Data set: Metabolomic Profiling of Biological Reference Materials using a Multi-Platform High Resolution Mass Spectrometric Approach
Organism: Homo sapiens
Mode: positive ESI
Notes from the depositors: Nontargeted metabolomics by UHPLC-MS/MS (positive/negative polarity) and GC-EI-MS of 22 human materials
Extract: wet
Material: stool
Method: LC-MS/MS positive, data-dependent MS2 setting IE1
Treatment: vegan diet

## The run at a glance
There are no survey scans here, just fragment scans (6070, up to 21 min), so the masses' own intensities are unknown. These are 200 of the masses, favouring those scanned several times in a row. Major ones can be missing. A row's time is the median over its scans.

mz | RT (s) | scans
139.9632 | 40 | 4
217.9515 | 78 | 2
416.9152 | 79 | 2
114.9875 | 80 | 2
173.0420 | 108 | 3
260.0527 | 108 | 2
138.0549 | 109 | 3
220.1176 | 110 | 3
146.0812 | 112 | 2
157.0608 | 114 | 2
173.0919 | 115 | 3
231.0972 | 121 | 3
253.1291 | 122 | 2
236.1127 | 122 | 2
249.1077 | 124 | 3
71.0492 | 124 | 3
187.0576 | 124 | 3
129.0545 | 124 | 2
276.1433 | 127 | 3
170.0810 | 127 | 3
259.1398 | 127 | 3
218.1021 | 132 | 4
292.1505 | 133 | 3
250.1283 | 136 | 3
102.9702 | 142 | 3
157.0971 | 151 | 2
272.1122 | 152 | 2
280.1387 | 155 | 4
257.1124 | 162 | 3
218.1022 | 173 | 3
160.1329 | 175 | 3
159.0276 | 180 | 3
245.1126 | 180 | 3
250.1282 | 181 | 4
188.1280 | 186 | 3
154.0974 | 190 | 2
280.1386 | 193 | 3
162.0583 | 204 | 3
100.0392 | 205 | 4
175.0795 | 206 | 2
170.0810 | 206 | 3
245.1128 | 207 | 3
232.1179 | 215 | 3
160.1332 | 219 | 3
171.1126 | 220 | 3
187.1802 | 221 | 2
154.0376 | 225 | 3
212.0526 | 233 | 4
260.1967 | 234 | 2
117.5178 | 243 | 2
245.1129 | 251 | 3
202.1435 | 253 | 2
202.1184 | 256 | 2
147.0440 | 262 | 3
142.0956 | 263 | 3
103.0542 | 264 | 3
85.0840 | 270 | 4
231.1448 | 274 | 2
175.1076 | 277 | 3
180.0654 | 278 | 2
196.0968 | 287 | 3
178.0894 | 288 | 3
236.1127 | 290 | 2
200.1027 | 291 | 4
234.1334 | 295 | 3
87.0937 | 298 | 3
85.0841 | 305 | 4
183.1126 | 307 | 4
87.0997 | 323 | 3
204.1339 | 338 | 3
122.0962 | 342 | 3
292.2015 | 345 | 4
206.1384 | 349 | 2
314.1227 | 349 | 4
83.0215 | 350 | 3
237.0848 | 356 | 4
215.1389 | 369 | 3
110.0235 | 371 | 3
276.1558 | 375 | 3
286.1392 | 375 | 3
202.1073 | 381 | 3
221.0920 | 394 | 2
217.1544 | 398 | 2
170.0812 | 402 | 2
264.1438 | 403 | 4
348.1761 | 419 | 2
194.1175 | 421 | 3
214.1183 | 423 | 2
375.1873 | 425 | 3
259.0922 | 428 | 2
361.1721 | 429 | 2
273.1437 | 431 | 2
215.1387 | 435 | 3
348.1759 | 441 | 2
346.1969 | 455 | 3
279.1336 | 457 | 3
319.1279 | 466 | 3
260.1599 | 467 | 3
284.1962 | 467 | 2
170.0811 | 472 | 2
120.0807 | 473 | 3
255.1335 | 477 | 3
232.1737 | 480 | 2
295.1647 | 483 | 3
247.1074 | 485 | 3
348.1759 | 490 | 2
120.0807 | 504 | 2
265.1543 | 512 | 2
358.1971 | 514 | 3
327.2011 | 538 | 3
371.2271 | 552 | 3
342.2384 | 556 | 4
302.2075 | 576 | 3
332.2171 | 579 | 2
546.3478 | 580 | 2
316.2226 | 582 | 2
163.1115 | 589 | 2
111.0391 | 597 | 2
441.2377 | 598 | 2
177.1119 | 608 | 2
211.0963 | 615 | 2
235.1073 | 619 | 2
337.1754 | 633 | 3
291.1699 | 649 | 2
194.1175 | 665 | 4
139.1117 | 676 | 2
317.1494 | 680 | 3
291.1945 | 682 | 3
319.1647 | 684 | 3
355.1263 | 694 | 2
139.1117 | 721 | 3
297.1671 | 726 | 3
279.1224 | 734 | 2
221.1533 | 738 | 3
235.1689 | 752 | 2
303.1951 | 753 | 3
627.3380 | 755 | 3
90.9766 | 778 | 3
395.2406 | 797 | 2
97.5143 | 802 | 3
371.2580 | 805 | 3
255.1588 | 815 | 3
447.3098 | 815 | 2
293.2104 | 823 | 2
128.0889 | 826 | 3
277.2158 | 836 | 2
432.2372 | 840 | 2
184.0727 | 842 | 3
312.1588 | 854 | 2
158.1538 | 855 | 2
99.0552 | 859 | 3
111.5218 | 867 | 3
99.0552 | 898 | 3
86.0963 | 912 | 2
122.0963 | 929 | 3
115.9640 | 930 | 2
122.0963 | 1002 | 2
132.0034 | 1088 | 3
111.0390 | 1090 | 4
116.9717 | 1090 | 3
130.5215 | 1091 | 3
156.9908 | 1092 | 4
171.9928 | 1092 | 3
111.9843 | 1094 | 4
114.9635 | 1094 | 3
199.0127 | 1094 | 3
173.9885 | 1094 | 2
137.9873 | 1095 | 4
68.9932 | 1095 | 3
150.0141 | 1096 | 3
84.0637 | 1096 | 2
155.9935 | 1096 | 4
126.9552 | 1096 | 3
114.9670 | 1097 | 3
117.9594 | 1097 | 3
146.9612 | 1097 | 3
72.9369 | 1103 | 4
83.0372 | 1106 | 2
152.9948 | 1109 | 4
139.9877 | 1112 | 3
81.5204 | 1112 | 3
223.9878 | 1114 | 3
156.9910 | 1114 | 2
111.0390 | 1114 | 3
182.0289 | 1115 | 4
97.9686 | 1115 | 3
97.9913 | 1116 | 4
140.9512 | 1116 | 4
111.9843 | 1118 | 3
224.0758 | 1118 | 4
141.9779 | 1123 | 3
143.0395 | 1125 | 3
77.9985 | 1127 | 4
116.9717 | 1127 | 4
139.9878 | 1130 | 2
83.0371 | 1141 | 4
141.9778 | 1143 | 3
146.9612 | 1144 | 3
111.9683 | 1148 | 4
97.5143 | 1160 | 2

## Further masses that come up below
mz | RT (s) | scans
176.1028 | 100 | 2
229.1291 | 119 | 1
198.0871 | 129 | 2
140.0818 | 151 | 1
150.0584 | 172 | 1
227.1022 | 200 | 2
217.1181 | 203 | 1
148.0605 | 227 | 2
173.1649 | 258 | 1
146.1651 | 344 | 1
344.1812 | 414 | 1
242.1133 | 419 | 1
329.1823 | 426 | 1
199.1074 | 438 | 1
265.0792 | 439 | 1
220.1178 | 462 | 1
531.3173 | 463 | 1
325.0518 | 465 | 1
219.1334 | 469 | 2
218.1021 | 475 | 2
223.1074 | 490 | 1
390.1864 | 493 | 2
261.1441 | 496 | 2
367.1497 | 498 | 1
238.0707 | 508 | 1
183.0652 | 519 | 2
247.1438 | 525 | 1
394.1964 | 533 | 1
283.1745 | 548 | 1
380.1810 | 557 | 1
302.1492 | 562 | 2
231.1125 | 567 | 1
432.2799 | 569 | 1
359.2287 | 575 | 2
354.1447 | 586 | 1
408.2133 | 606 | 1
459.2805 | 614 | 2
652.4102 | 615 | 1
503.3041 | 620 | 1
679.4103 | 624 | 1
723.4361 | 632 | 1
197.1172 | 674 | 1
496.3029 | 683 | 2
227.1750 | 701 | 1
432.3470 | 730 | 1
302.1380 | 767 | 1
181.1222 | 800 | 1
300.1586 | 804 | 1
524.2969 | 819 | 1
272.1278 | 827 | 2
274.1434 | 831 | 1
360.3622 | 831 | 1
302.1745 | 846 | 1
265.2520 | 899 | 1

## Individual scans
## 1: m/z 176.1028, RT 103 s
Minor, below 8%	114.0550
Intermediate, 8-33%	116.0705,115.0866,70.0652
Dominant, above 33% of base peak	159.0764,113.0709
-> C6H13N3O3, seen as [M+H]+. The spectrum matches Citrulline, NC(=O)NCCCC(N)C(=O)O (MSI level 2).
Peak formulas, by exact mass:
70.0652: C4H8N+ loss of C2H6N2O3
113.0709: C5H9N2O+ loss of CH5NO2
114.0550: C5H8NO2+ loss of CH6N2O
115.0866: C5H11N2O+ loss of CH3NO2
116.0705: C5H10NO2+ (*CCCC(N)C(=O)O)
159.0764: C6H11N2O3+ loss of NH3

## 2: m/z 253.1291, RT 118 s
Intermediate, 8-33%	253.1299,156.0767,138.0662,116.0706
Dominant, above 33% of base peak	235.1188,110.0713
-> Tentatively Histidylproline, NC(Cc1c[nH]cn1)C(=O)N1CCCC1C(=O)O or a related isomer (C11H16N4O3, [M+H]+). Estimated probability 0.54. Class: Carboxylic acids and derivatives.
Peak formulas, by exact mass:
110.0713: C5H8N3+ loss of C6H9NO3
116.0706: C5H10NO2+ loss of C6H7N3O
138.0662: C6H8N3O+ loss of C5H9NO2
156.0767: C6H10N3O2+ loss of C5H7NO
235.1188: C11H15N4O2+ loss of H2O
253.1299: C11H17N4O3+ (precursor)

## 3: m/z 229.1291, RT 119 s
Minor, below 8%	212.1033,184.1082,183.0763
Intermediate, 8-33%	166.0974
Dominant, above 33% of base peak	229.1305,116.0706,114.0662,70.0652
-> Putatively N(delta)-(5-Methyl-4-oxo-2-imidazolin-2-yl)ornithine (C9H16N4O3, [M+H]+): CC1N=C(NCCCC(N)C(=O)O)NC1=O Alternative with the same formula: Cc1[nH]c(NCCCC(N)C(=O)O)nc1O.
Peak formulas, by exact mass:
70.0652: C4H8N+ loss of C5H9N3O3
114.0662: C4H8N3O+ loss of C5H9NO2
116.0706: C5H10NO2+ loss of C4H7N3O
166.0974: C8H12N3O+ loss of CH5NO2
184.1082: C8H14N3O2+ loss of CH3NO
212.1033: C9H14N3O3+ loss of NH3
229.1305: C9H17N4O3+ (precursor)

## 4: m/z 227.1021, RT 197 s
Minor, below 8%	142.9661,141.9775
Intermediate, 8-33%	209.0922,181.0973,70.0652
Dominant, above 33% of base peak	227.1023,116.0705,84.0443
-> [M+H]+ of PyroGlu-Pro (C10H14N2O4); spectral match. O=C1CCC(C(=O)N2CCCC2C(=O)O)N1.
Peak formulas, by exact mass:
70.0652: C4H8N+ pyrrolinium (proline/pyrrolidine immonium)
84.0443: C4H6NO+ (*C1CCC(=O)N1)
116.0705: C5H10NO2+ loss of C5H5NO2
181.0973: C9H13N2O2+ loss of CH2O2
209.0922: C10H13N2O3+ loss of H2O
227.1023: C10H15N2O4+ (precursor)

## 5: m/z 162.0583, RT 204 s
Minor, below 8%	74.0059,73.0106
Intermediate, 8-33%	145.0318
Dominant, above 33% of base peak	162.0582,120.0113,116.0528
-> Tentatively S-allyl-L-cysteine, C=CCSCC(N)C(=O)O (C6H11NO2S, [M+H]+). Estimated probability 0.58.
Ranked candidates for C6H11NO2S [M+H]+:
S-allyl-L-cysteine, C=CCSCC(N)C(=O)O, p=0.58
6-methylthiomorpholine-3-carboxylic acid, CC1CNC(C(=O)O)CS1, p=0.05
5-methylthiomorpholine-3-carboxylic acid, CC1CSCC(C(=O)O)N1, p=0.03
not listed, p=0.34
Peak formulas, by exact mass:
73.0106: C3H5S+ loss of C3H7NO2
74.0059: C2H4NS+ loss of C4H8O2
116.0528: C5H10NS+ loss of CH2O2
120.0113: C3H6NO2S+ loss of C3H6
145.0318: C6H9O2S+ loss of NH3
162.0582: C6H12NO2S+ (precursor)

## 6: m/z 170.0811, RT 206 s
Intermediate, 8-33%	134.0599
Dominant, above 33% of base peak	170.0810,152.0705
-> [M+H]+ of C8H11NO3: pyridoxine, Cc1ncc(CO)c(CO)c1O. Estimated probability 0.90.
Ranked candidates for C8H11NO3 [M+H]+:
pyridoxine, Cc1ncc(CO)c(CO)c1O, p=0.90
not listed, p=0.10
Peak formulas, by exact mass:
134.0599: C8H8NO+ loss of 2 H2O
152.0705: C8H10NO2+ loss of H2O
170.0810: C8H12NO3+ (precursor)

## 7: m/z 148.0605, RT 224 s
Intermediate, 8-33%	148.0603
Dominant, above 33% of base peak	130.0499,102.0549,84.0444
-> [M+H]+ of glutamic acid (C5H9NO4); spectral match. NC(CCC(=O)O)C(=O)O.
Peak formulas, by exact mass:
84.0444: C4H6NO+ loss of CH2O2 + H2O
102.0549: C4H8NO2+ loss of CH2O2
130.0499: C5H8NO3+ loss of H2O
148.0603: C5H10NO4+ (precursor)

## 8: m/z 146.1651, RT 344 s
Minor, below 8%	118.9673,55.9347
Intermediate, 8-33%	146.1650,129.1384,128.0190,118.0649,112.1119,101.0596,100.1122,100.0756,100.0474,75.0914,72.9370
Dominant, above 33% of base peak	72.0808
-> Tentatively spermidine, NCCCCNCCCN or a related isomer (C7H19N3, [M+H]+). Estimated probability 0.52.
Ranked candidates for C7H19N3 [M+H]+:
spermidine, NCCCCNCCCN, p=0.27
not listed, p=0.73
Peak formulas, by exact mass:
72.0808: C4H10N+ loss of C3H10N2
75.0914: C3H11N2+ loss of C4H9N
100.1122: C6H14N+ loss of CH6N2
129.1384: C7H17N2+ loss of NH3
146.1650: C7H20N3+ (precursor)

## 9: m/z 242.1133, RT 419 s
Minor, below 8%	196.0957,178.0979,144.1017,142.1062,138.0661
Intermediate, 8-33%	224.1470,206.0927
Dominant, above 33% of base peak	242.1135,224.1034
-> Tentatively O=C(O)CCC(NCCc1c[nH]cn1)C(=O)O (C10H15N3O4, [M+H]+). Estimated probability 0.50.
Ranked candidates for C10H15N3O4 [M+H]+:
O=C(O)CCC(NCCc1c[nH]cn1)C(=O)O, p=0.50
2-imino-3-methylene-5-(carboxy-threoninyl)pyrrolidine, C=C1CC(C(=O)NC(C(=O)O)C(C)O)NC1=N, p=0.09
O=C(O)CCCNC(Cc1cnc[nH]1)C(=O)O (in silico), p=0.06
not listed, p=0.35
Peak formulas, by exact mass:
138.0661: C6H8N3O+ loss of C4H8O3
144.1017: C7H14NO2+ loss of C3H2N2O2
178.0979: C9H12N3O+ loss of CH2O2 + H2O
206.0927: C10H12N3O2+ loss of 2 H2O
224.1034: C10H14N3O3+ loss of H2O
242.1135: C10H16N3O4+ (precursor)

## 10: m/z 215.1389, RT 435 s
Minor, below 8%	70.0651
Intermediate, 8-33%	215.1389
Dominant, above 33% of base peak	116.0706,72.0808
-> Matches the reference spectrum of Valylproline. Formula C10H18N2O3, ion [M+H]+, structure OC(=O)C1CCCN1C(=O)C(N)C(C)C.
Peak formulas, by exact mass:
70.0651: C4H8N+ pyrrolinium (proline/pyrrolidine immonium)
72.0808: C4H10N+ valine immonium
116.0706: C5H10NO2+ (*N1CCCC1C(=O)O)
215.1389: C10H19N2O3+ (precursor)

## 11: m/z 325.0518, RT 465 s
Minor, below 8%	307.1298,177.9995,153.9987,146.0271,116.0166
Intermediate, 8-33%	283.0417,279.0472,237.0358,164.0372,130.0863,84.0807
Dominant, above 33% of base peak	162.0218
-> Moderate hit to N,N'-Diacetyl-L-cystine, CC(=O)NC(CSSCC(NC(C)=O)C(=O)O)C(=O)O; C10H16N2O6S2 as [M+H]+. The formula is firmer than the structure.
Peak formulas, by exact mass:
116.0166: C4H6NOS+
146.0271: C5H8NO2S+ loss of C5H9NO4S
153.9987: C3H8NO2S2+ loss of C7H9NO4
162.0218: C5H8NO3S+ loss of C5H9NO3S
164.0372: C5H10NO3S+ loss of C5H7NO3S
177.9995: C5H8NO2S2+ loss of C5H9NO4
237.0358: C7H13N2O3S2+ loss of C3H4O3
279.0472: C9H15N2O4S2+ loss of CH2O2
283.0417: C8H15N2O5S2+ loss of C2H2O

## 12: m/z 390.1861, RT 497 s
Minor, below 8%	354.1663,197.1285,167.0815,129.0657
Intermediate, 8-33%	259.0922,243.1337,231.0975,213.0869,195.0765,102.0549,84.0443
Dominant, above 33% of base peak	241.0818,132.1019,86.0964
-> Tentatively Glu-Glu-Leu, CC(C)CC(NC(=O)C(CCC(=O)O)NC(=O)C(N)CCC(=O)O)C(=O)O or a related isomer (C16H27N3O8, [M+H]+). Estimated probability 0.52.
Ranked candidates for C16H27N3O8 [M+H]+:
Glu-Glu-Leu, CC(C)CC(NC(=O)C(CCC(=O)O)NC(=O)C(N)CCC(=O)O)C(=O)O, p=0.34
Glu-Glu-Ile, CCC(C)C(NC(=O)C(CCC(=O)O)NC(=O)C(N)CCC(=O)O)C(=O)O, p=0.10
not listed, p=0.56
Peak formulas, by exact mass:
84.0443: C4H6NO+
86.0964: C5H12N+
102.0549: C4H8NO2+
129.0657: C5H9N2O2+
132.1019: C6H14NO2+
167.0815: C8H11N2O2+
195.0765: C9H11N2O3+ loss of C7H17NO5
197.1285: C10H17N2O2+ loss of C6H11NO6
213.0869: C9H13N2O4+ loss of C7H15NO4
231.0975: C9H15N2O5+ loss of C7H13NO3
241.0818: C10H13N2O5+ loss of C6H15NO3
243.1337: C11H19N2O4+ loss of C5H9NO4
259.0922: C10H15N2O6+ loss of C6H13NO2
354.1663: C16H24N3O6+ loss of 2 H2O

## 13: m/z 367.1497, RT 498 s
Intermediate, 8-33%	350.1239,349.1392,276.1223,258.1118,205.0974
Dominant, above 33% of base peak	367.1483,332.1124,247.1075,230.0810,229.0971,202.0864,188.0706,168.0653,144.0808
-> Likely 1-beta-D-Glucopyranosyl-L-tryptophan, NC(Cc1cn(C2OC(CO)C(O)C(O)C2O)c2ccccc12)C(=O)O or a close isomer (C17H22N2O7, [M+H]+). Estimated probability 0.72.
Peak formulas, by exact mass:
144.0808: C10H10N+
168.0653: C8H10NO3+ loss of C9H13NO4
188.0706: C11H10NO2+ loss of C6H13NO5
202.0864: C12H12NO2+ loss of C5H11NO5
205.0974: C11H13N2O2+ loss of C6H10O5
229.0971: C13H13N2O2+ loss of C4H10O5
230.0810: C13H12NO3+ loss of C4H11NO4
247.1075: C13H15N2O3+ loss of C4H8O4
258.1118: C15H16NO3+ loss of C2H7NO4
276.1223: C15H18NO4+ loss of C2H5NO3
332.1124: C17H18NO6+ loss of H2O + NH3
349.1392: C17H21N2O6+ loss of H2O
350.1239: C17H20NO7+ loss of NH3
367.1483: C17H23N2O7+ (precursor)

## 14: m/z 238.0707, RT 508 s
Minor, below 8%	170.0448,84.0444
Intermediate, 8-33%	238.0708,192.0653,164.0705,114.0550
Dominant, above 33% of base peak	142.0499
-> Tentatively O=C(CN1C(=O)CCC1C(=O)O)c1ccco1 (C11H11NO5, [M+H]+). Estimated probability 0.51. Class: Carboxylic acids and derivatives.
Ranked candidates for C11H11NO5 [M+H]+:
O=C(CN1C(=O)CCC1C(=O)O)c1ccco1, p=0.51
not listed, p=0.49
Peak formulas, by exact mass:
84.0444: C4H6NO+ loss of C7H6O4
114.0550: C5H8NO2+ loss of C6H4O3
142.0499: C6H8NO3+ loss of C5H4O2
164.0705: C9H10NO2+ loss of C2H2O3
170.0448: C7H8NO4+ loss of C4H4O
192.0653: C10H10NO3+ loss of CH2O2
238.0708: C11H12NO5+ (precursor)

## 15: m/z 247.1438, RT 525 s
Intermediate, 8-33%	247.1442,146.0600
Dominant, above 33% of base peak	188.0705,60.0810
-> [M]+ of C14H19N2O2: Hypaphorine, C[N+](C)(C)C(Cc1c[nH]c2ccccc12)C(=O)O. Estimated probability 0.90. Class: Carboxylic acids and derivatives.
Ranked candidates for C14H19N2O2 [M]+:
Hypaphorine, C[N+](C)(C)C(Cc1c[nH]c2ccccc12)C(=O)O, p=0.90
not listed, p=0.10
Peak formulas, by exact mass:
60.0810: C3H10N+ protonated trimethylamine
146.0600: C9H8NO+ loss of C5H11NO
188.0705: C11H10NO2+ (*C(Cc1c[nH]c2ccccc12)C(=O)O)
247.1442: C14H19N2O2+ (precursor)

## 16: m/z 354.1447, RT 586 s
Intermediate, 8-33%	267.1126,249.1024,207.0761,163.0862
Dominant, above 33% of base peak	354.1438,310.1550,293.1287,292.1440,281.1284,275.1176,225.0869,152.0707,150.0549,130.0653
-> Tentatively Cc1ncc(CO)c(C2NC(C(=O)O)Cc3c2[nH]c2ccccc32)c1O or a related isomer (C19H19N3O4, [M+H]+). Estimated probability 0.50.
Ranked candidates for C19H19N3O4 [M+H]+:
Cc1ncc(CO)c(C2NC(C(=O)O)Cc3c2[nH]c2ccccc32)c1O, p=0.40
Cc1ncc(CO)c(C=NC(Cc2c[nH]c3ccccc23)C(=O)O)c1O, p=0.05
O=C(O)C1=CC(=CC=NC(Cc2c[nH]c3ccccc23)C(=O)O)CCN1, p=0.04
not listed, p=0.51
Peak formulas, by exact mass:
130.0653: C9H8N+
150.0549: C8H8NO2+
152.0707: C8H10NO2+
163.0862: C9H11N2O+ loss of C10H9NO3
207.0761: C10H11N2O3+ loss of C9H9NO
225.0869: C10H13N2O4+ loss of C9H7N
249.1024: C16H13N2O+ loss of C3H7NO3
267.1126: C16H15N2O2+ loss of C3H5NO2
275.1176: C18H15N2O+ loss of CH5NO3
281.1284: C17H17N2O2+ loss of C2H3NO2
292.1440: C18H18N3O+ loss of CH2O3
293.1287: C18H17N2O2+ loss of CH3NO2
310.1550: C18H20N3O2+ loss of CO2
354.1438: C19H20N3O4+ (precursor)

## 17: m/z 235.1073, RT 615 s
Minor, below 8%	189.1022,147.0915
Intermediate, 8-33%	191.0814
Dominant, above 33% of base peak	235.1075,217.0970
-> Tentatively 4-(2-hydroxyethyl)-6,7-dimethyl-1H-quinoxaline-2,3-dione, Cc1cc2[nH]c(=O)c(=O)n(CCO)c2cc1C (C12H14N2O3, [M+H]+). Estimated probability 0.55.
Ranked candidates for C12H14N2O3 [M+H]+:
4-(2-hydroxyethyl)-6,7-dimethyl-1H-quinoxaline-2,3-dione, Cc1cc2[nH]c(=O)c(=O)n(CCO)c2cc1C, p=0.55
not listed, p=0.45
Peak formulas, by exact mass:
147.0915: C9H11N2+ loss of C3H4O3
189.1022: C11H13N2O+ loss of CH2O2
191.0814: C10H11N2O2+ loss of C2H4O
217.0970: C12H13N2O2+ loss of H2O
235.1075: C12H15N2O3+ (precursor)

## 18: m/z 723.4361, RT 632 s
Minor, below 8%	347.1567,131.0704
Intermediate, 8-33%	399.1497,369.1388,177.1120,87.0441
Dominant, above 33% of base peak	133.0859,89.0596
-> [M+H]+ of C32H66O17: HO-PEG16-OH, OCCOCCOCCOCCOCCOCCOCCOCCOCCOCCOCCOCCOCCOCCOCCOCCO. Estimated probability 0.94.
Ranked candidates for C32H66O17 [M+H]+:
HO-PEG16-OH, OCCOCCOCCOCCOCCOCCOCCOCCOCCOCCOCCOCCOCCOCCOCCOCCO, p=0.94
not listed, p=0.06
Peak formulas, by exact mass:
87.0441: C4H7O2+
89.0596: C4H9O2+ (*CCOCCO)
131.0704: C6H11O3+
133.0859: C6H13O3+ (*CCOCCOCCO)
177.1120: C8H17O4+ (*CCOCCOCCOCCO)
369.1388: C14H25O11+

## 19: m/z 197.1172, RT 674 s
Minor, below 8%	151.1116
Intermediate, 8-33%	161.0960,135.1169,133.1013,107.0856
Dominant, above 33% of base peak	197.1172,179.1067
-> Level 2: Loliolide | C11H16O3 | [M+H]+ | C12=CC(=O)OC1(C)CC(O)CC2(C)C.
Peak formulas, by exact mass:
107.0856: C8H11+ loss of C3H6O3
133.1013: C10H13+ loss of CH2O2 + H2O
135.1169: C10H15+ loss of CH2O3
151.1116: C10H15O+ loss of CH2O2
161.0960: C11H13O+ loss of 2 H2O
179.1067: C11H15O2+ loss of H2O
197.1172: C11H17O3+ (precursor)

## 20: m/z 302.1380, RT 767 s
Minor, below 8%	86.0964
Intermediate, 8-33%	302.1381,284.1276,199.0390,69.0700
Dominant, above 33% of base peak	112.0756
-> Tentatively O=C(C1OC1C=Cc1ccc2c(c1)OCO2)N1CCCCC1 or a related isomer (C17H19NO4, [M+H]+). Estimated probability 0.65.
Ranked candidates for C17H19NO4 [M+H]+:
O=C(C1OC1C=Cc1ccc2c(c1)OCO2)N1CCCCC1, p=0.47
not listed, p=0.53
Peak formulas, by exact mass:
69.0700: C5H9+
86.0964: C5H12N+
112.0756: C6H10NO+ loss of C11H10O3
199.0390: C12H7O3+ loss of C5H13NO
284.1276: C17H18NO3+ loss of H2O
302.1381: C17H20NO4+ (precursor)

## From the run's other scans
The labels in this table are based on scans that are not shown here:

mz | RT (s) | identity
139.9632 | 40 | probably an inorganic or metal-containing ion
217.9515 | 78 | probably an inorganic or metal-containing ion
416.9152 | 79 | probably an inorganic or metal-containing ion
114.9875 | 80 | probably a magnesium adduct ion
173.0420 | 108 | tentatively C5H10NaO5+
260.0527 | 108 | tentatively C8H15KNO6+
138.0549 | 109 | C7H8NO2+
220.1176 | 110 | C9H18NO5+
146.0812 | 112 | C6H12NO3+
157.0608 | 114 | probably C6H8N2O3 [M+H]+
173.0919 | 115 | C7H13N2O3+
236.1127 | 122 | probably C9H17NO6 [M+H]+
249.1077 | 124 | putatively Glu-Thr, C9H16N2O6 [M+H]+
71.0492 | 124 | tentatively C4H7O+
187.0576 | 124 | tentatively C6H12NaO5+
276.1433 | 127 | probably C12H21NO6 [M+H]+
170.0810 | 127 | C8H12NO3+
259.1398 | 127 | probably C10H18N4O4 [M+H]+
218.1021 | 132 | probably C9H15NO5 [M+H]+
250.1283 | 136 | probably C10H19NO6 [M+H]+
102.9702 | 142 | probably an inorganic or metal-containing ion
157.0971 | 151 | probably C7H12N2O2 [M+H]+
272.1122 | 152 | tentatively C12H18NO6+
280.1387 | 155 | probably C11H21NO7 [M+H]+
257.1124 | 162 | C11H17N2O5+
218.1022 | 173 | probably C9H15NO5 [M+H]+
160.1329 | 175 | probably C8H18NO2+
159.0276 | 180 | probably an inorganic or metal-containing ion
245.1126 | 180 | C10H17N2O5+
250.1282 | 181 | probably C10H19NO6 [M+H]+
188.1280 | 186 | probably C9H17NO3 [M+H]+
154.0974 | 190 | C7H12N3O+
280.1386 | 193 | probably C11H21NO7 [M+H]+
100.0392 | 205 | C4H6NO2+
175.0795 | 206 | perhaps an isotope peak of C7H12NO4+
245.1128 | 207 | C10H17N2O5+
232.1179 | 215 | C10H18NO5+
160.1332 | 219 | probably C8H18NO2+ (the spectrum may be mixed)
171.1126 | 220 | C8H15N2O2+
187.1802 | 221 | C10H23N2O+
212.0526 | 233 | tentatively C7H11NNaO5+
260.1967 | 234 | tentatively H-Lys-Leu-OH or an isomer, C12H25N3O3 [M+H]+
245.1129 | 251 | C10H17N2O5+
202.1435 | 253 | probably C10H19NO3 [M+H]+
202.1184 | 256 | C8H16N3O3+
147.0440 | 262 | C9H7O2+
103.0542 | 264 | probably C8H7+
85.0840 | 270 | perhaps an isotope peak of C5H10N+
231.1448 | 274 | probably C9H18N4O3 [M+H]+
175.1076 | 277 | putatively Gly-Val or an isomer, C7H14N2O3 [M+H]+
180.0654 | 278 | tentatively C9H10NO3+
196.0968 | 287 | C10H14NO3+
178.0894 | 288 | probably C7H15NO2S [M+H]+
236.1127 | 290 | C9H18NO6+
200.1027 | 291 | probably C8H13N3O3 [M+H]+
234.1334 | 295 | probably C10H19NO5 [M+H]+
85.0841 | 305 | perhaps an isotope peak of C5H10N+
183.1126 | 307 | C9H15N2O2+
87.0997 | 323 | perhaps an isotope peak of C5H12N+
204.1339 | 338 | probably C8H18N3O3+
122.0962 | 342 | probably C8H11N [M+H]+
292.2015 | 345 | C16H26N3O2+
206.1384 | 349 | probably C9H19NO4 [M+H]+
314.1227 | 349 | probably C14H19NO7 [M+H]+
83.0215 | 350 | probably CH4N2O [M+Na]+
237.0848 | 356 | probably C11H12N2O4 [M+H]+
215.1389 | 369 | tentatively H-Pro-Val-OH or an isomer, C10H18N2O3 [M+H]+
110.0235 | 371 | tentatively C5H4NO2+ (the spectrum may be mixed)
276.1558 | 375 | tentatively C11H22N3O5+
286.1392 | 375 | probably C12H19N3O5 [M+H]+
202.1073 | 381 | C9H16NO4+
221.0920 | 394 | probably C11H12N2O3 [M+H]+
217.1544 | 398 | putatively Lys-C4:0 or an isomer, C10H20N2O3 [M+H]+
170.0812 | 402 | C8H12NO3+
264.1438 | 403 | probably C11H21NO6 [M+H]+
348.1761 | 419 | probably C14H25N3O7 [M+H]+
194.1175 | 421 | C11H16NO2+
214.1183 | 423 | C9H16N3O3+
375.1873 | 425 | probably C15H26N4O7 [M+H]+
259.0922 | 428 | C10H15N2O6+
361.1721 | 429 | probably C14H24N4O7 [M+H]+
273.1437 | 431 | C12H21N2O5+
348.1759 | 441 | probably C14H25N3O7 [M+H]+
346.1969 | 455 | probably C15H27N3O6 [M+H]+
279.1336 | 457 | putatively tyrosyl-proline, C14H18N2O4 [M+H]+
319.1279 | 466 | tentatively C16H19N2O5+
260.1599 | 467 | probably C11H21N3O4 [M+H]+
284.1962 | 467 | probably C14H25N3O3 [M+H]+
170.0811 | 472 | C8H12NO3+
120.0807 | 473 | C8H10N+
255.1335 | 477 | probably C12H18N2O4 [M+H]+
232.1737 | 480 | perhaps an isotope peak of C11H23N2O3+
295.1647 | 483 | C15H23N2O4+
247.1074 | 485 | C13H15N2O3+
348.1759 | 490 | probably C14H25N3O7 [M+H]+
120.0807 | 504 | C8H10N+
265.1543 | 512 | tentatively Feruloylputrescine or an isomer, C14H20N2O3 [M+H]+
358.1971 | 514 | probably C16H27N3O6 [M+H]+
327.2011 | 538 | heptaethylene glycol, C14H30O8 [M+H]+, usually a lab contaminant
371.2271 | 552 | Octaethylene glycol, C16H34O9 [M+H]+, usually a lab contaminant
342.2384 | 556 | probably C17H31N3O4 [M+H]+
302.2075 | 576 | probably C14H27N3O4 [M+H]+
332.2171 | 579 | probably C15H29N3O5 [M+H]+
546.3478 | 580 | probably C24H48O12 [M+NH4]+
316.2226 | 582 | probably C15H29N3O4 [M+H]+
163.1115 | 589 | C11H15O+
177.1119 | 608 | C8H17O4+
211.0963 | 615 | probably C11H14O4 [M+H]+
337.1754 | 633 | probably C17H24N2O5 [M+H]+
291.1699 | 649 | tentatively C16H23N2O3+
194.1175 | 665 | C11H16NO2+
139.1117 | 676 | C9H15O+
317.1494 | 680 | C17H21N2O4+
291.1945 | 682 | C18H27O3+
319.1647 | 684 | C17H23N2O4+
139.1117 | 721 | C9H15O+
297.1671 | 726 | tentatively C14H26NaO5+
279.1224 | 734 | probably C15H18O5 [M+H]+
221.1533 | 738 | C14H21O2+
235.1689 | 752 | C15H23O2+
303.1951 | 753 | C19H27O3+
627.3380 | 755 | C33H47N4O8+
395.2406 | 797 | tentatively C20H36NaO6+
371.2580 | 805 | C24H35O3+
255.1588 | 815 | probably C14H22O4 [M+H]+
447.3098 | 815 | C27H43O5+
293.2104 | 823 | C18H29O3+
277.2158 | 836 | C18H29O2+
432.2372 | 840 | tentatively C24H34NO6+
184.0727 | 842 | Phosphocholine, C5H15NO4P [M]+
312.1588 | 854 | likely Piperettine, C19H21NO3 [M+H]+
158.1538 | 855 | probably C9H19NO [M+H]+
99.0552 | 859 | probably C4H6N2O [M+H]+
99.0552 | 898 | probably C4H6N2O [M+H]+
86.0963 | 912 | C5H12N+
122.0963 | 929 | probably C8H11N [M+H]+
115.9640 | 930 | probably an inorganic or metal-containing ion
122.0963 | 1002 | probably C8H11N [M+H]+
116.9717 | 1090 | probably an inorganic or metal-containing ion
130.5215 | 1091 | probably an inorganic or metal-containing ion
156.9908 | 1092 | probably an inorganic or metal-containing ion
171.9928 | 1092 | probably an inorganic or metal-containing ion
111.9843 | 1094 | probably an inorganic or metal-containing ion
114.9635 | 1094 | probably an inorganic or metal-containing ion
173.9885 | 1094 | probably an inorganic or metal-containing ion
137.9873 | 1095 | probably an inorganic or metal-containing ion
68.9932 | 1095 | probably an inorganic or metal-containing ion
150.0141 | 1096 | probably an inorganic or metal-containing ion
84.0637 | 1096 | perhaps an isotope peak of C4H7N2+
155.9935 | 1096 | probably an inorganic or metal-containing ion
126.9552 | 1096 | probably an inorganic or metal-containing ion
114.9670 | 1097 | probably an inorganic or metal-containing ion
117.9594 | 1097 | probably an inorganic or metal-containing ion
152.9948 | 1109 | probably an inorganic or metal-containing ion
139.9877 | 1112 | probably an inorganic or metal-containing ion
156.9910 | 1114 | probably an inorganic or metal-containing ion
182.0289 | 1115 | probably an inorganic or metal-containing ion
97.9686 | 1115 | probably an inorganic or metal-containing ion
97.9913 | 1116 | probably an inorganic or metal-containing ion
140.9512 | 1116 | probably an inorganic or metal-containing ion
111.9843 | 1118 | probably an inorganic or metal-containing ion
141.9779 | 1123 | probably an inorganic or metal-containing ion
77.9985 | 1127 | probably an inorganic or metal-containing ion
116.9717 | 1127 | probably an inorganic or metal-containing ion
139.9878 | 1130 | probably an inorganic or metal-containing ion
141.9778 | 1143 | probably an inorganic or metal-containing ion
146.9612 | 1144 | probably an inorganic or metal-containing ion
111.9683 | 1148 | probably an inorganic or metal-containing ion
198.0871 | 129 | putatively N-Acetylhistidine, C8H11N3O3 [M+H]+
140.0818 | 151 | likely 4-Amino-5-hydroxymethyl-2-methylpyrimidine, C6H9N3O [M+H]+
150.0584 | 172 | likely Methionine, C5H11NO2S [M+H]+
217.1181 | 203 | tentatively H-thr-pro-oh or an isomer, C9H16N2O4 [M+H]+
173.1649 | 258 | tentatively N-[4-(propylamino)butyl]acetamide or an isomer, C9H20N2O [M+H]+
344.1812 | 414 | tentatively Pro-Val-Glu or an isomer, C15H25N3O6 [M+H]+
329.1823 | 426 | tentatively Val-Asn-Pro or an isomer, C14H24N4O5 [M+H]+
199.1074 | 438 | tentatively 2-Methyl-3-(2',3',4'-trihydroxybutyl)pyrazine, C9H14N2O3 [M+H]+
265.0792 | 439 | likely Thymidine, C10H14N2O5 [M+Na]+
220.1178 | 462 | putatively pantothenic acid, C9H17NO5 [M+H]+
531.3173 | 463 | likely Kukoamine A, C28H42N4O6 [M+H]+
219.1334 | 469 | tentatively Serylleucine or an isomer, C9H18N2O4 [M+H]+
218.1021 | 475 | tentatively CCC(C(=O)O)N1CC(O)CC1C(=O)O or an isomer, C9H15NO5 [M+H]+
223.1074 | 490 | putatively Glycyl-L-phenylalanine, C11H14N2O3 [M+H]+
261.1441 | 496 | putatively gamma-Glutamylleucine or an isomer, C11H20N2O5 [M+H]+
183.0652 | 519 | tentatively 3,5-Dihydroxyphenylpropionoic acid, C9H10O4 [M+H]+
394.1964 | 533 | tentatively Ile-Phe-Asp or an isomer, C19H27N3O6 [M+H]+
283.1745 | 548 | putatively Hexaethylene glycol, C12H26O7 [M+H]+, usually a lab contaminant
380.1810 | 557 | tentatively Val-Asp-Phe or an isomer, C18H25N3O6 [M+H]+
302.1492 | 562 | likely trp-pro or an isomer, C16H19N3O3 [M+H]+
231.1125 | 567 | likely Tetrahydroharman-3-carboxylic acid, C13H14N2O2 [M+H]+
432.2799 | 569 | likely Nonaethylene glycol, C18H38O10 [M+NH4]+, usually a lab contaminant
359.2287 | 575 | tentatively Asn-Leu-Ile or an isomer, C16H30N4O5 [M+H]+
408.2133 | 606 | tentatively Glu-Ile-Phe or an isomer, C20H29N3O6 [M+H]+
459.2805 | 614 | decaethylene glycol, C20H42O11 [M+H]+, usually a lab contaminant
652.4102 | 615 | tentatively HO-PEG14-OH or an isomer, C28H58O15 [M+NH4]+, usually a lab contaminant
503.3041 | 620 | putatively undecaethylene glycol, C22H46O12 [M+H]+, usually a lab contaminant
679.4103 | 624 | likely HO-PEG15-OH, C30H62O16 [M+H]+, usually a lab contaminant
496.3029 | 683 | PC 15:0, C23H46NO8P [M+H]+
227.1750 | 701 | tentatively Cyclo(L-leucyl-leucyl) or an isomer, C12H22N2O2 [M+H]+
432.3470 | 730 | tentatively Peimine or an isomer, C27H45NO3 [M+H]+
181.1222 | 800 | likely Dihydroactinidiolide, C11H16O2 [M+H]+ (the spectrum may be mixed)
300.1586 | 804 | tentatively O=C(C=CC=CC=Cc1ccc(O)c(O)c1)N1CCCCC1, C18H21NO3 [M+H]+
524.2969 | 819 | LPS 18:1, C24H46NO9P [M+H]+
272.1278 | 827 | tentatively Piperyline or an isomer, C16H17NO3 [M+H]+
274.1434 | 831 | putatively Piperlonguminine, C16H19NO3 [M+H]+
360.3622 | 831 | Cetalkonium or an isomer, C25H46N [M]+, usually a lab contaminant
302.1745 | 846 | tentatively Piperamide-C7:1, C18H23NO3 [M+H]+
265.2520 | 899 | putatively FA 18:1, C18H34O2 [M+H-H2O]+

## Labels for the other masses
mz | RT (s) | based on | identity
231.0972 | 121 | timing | probably [M+H-H2O]+ of the molecule that gives 249.1077 (putatively Glu-Thr)
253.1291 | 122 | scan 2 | tentatively Histidylproline or an isomer, C11H16N4O3 [M+H]+
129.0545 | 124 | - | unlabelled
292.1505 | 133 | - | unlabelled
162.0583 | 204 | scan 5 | tentatively S-allyl-L-cysteine, C6H11NO2S [M+H]+
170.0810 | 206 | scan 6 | pyridoxine, C8H11NO3 [M+H]+
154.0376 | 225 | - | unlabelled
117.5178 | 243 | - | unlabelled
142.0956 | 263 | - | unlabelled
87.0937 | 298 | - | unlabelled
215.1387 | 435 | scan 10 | putatively Valylproline, C10H18N2O3 [M+H]+
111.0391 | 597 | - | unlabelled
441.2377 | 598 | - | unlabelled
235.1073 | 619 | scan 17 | tentatively 4-(2-hydroxyethyl)-6,7-dimethyl-1H-quinoxaline-2,3-dione, C12H14N2O3 [M+H]+
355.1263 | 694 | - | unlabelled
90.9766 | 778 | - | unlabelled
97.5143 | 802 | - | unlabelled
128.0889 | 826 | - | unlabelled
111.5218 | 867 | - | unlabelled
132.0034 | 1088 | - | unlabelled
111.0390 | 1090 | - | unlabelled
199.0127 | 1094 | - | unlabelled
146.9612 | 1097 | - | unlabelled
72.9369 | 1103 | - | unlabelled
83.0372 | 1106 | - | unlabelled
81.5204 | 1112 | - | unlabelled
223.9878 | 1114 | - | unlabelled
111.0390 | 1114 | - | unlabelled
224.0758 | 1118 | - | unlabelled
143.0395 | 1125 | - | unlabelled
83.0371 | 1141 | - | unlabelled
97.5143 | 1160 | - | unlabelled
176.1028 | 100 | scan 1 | putatively Citrulline, C6H13N3O3 [M+H]+
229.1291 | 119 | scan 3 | putatively N(delta)-(5-Methyl-4-oxo-2-imidazolin-2-yl)ornithine or an isomer, C9H16N4O3 [M+H]+
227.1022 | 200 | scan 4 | putatively PyroGlu-Pro, C10H14N2O4 [M+H]+
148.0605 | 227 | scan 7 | putatively glutamic acid, C5H9NO4 [M+H]+
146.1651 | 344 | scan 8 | tentatively spermidine or an isomer, C7H19N3 [M+H]+
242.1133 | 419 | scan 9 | tentatively O=C(O)CCC(NCCc1c[nH]cn1)C(=O)O, C10H15N3O4 [M+H]+
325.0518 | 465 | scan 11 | tentatively N,N'-Diacetyl-L-cystine or an isomer, C10H16N2O6S2 [M+H]+
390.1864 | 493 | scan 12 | tentatively Glu-Glu-Leu or an isomer, C16H27N3O8 [M+H]+
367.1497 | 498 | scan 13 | likely 1-beta-D-Glucopyranosyl-L-tryptophan or an isomer, C17H22N2O7 [M+H]+
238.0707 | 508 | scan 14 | tentatively O=C(CN1C(=O)CCC1C(=O)O)c1ccco1, C11H11NO5 [M+H]+
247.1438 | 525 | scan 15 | Hypaphorine, C14H19N2O2 [M]+
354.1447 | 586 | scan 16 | tentatively Cc1ncc(CO)c(C2NC(C(=O)O)Cc3c2[nH]c2ccccc32)c1O or an isomer, C19H19N3O4 [M+H]+
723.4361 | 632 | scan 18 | HO-PEG16-OH, C32H66O17 [M+H]+, usually a lab contaminant
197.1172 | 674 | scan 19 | putatively Loliolide, C11H16O3 [M+H]+
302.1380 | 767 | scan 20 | tentatively O=C(C1OC1C=Cc1ccc2c(c1)OCO2)N1CCCCC1 or an isomer, C17H19NO4 [M+H]+

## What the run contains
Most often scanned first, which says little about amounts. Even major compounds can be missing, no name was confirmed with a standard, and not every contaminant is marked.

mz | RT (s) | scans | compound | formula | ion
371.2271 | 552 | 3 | Octaethylene glycol, usually a lab contaminant | C16H34O9 | [M+H]+
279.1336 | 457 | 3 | putatively tyrosyl-proline | C14H18N2O4 | [M+H]+
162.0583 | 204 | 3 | tentatively S-allyl-L-cysteine | C6H11NO2S | [M+H]+
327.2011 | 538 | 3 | heptaethylene glycol, usually a lab contaminant | C14H30O8 | [M+H]+
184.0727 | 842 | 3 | Phosphocholine | C5H15NO4P | [M]+
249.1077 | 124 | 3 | putatively Glu-Thr | C9H16N2O6 | [M+H]+
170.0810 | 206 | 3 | pyridoxine | C8H11NO3 | [M+H]+
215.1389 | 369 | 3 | tentatively H-Pro-Val-OH or an isomer | C10H18N2O3 | [M+H]+
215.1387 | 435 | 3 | putatively Valylproline | C10H18N2O3 | [M+H]+
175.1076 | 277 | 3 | putatively Gly-Val or an isomer | C7H14N2O3 | [M+H]+
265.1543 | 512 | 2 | tentatively Feruloylputrescine or an isomer | C14H20N2O3 | [M+H]+
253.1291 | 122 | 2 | tentatively Histidylproline or an isomer | C11H16N4O3 | [M+H]+
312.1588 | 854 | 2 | likely Piperettine | C19H21NO3 | [M+H]+
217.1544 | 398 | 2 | putatively Lys-C4:0 or an isomer | C10H20N2O3 | [M+H]+
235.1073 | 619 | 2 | tentatively 4-(2-hydroxyethyl)-6,7-dimethyl-1H-quinoxaline-2,3-dione | C12H14N2O3 | [M+H]+
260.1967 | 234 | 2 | tentatively H-Lys-Leu-OH or an isomer | C12H25N3O3 | [M+H]+
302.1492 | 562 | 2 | likely trp-pro or an isomer | C16H19N3O3 | [M+H]+
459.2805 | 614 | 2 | decaethylene glycol, usually a lab contaminant | C20H42O11 | [M+H]+
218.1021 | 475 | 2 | tentatively CCC(C(=O)O)N1CC(O)CC1C(=O)O or an isomer | C9H15NO5 | [M+H]+
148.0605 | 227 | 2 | putatively glutamic acid | C5H9NO4 | [M+H]+
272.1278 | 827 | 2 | tentatively Piperyline or an isomer | C16H17NO3 | [M+H]+
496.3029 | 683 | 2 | PC 15:0 | C23H46NO8P | [M+H]+
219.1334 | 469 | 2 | tentatively Serylleucine or an isomer | C9H18N2O4 | [M+H]+
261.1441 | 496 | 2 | putatively gamma-Glutamylleucine or an isomer | C11H20N2O5 | [M+H]+
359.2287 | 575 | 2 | tentatively Asn-Leu-Ile or an isomer | C16H30N4O5 | [M+H]+
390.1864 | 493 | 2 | tentatively Glu-Glu-Leu or an isomer | C16H27N3O8 | [M+H]+
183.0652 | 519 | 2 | tentatively 3,5-Dihydroxyphenylpropionoic acid | C9H10O4 | [M+H]+
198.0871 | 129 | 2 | putatively N-Acetylhistidine | C8H11N3O3 | [M+H]+
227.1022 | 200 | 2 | putatively PyroGlu-Pro | C10H14N2O4 | [M+H]+
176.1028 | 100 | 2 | putatively Citrulline | C6H13N3O3 | [M+H]+
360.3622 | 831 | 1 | Cetalkonium or an isomer, usually a lab contaminant | C25H46N | [M]+
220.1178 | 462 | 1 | putatively pantothenic acid | C9H17NO5 | [M+H]+
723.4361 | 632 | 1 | HO-PEG16-OH, usually a lab contaminant | C32H66O17 | [M+H]+
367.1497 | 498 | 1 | likely 1-beta-D-Glucopyranosyl-L-tryptophan or an isomer | C17H22N2O7 | [M+H]+
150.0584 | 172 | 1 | likely Methionine | C5H11NO2S | [M+H]+
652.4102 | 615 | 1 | tentatively HO-PEG14-OH or an isomer, usually a lab contaminant | C28H58O15 | [M+NH4]+
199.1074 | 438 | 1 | tentatively 2-Methyl-3-(2',3',4'-trihydroxybutyl)pyrazine | C9H14N2O3 | [M+H]+
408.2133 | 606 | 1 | tentatively Glu-Ile-Phe or an isomer | C20H29N3O6 | [M+H]+
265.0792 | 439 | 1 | likely Thymidine | C10H14N2O5 | [M+Na]+
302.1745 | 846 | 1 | tentatively Piperamide-C7:1 | C18H23NO3 | [M+H]+
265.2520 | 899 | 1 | putatively FA 18:1 | C18H34O2 | [M+H-H2O]+
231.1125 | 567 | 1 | likely Tetrahydroharman-3-carboxylic acid | C13H14N2O2 | [M+H]+
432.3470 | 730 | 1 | tentatively Peimine or an isomer | C27H45NO3 | [M+H]+
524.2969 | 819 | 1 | LPS 18:1 | C24H46NO9P | [M+H]+
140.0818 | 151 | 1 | likely 4-Amino-5-hydroxymethyl-2-methylpyrimidine | C6H9N3O | [M+H]+
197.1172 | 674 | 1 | putatively Loliolide | C11H16O3 | [M+H]+
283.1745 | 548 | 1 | putatively Hexaethylene glycol, usually a lab contaminant | C12H26O7 | [M+H]+
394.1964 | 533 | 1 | tentatively Ile-Phe-Asp or an isomer | C19H27N3O6 | [M+H]+
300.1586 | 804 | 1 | tentatively O=C(C=CC=CC=Cc1ccc(O)c(O)c1)N1CCCCC1 | C18H21NO3 | [M+H]+
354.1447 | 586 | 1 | tentatively Cc1ncc(CO)c(C2NC(C(=O)O)Cc3c2[nH]c2ccccc32)c1O or an isomer | C19H19N3O4 | [M+H]+
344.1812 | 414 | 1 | tentatively Pro-Val-Glu or an isomer | C15H25N3O6 | [M+H]+
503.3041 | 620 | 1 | putatively undecaethylene glycol, usually a lab contaminant | C22H46O12 | [M+H]+
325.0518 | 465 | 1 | tentatively N,N'-Diacetyl-L-cystine or an isomer | C10H16N2O6S2 | [M+H]+
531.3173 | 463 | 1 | likely Kukoamine A | C28H42N4O6 | [M+H]+
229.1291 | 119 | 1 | putatively N(delta)-(5-Methyl-4-oxo-2-imidazolin-2-yl)ornithine or an isomer | C9H16N4O3 | [M+H]+
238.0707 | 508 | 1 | tentatively O=C(CN1C(=O)CCC1C(=O)O)c1ccco1 | C11H11NO5 | [M+H]+
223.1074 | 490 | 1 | putatively Glycyl-L-phenylalanine | C11H14N2O3 | [M+H]+
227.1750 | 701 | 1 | tentatively Cyclo(L-leucyl-leucyl) or an isomer | C12H22N2O2 | [M+H]+
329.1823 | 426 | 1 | tentatively Val-Asn-Pro or an isomer | C14H24N4O5 | [M+H]+
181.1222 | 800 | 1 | likely Dihydroactinidiolide (the spectrum may be mixed) | C11H16O2 | [M+H]+
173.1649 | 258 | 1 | tentatively N-[4-(propylamino)butyl]acetamide or an isomer | C9H20N2O | [M+H]+
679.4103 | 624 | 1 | likely HO-PEG15-OH, usually a lab contaminant | C30H62O16 | [M+H]+
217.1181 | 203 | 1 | tentatively H-thr-pro-oh or an isomer | C9H16N2O4 | [M+H]+
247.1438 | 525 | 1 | Hypaphorine | C14H19N2O2 | [M]+
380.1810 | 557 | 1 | tentatively Val-Asp-Phe or an isomer | C18H25N3O6 | [M+H]+
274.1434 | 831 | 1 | putatively Piperlonguminine | C16H19NO3 | [M+H]+
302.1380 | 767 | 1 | tentatively O=C(C1OC1C=Cc1ccc2c(c1)OCO2)N1CCCCC1 or an isomer | C17H19NO4 | [M+H]+
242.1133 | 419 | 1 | tentatively O=C(O)CCC(NCCc1c[nH]cn1)C(=O)O | C10H15N3O4 | [M+H]+
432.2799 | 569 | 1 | likely Nonaethylene glycol, usually a lab contaminant | C18H38O10 | [M+NH4]+
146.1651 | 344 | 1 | tentatively spermidine or an isomer | C7H19N3 | [M+H]+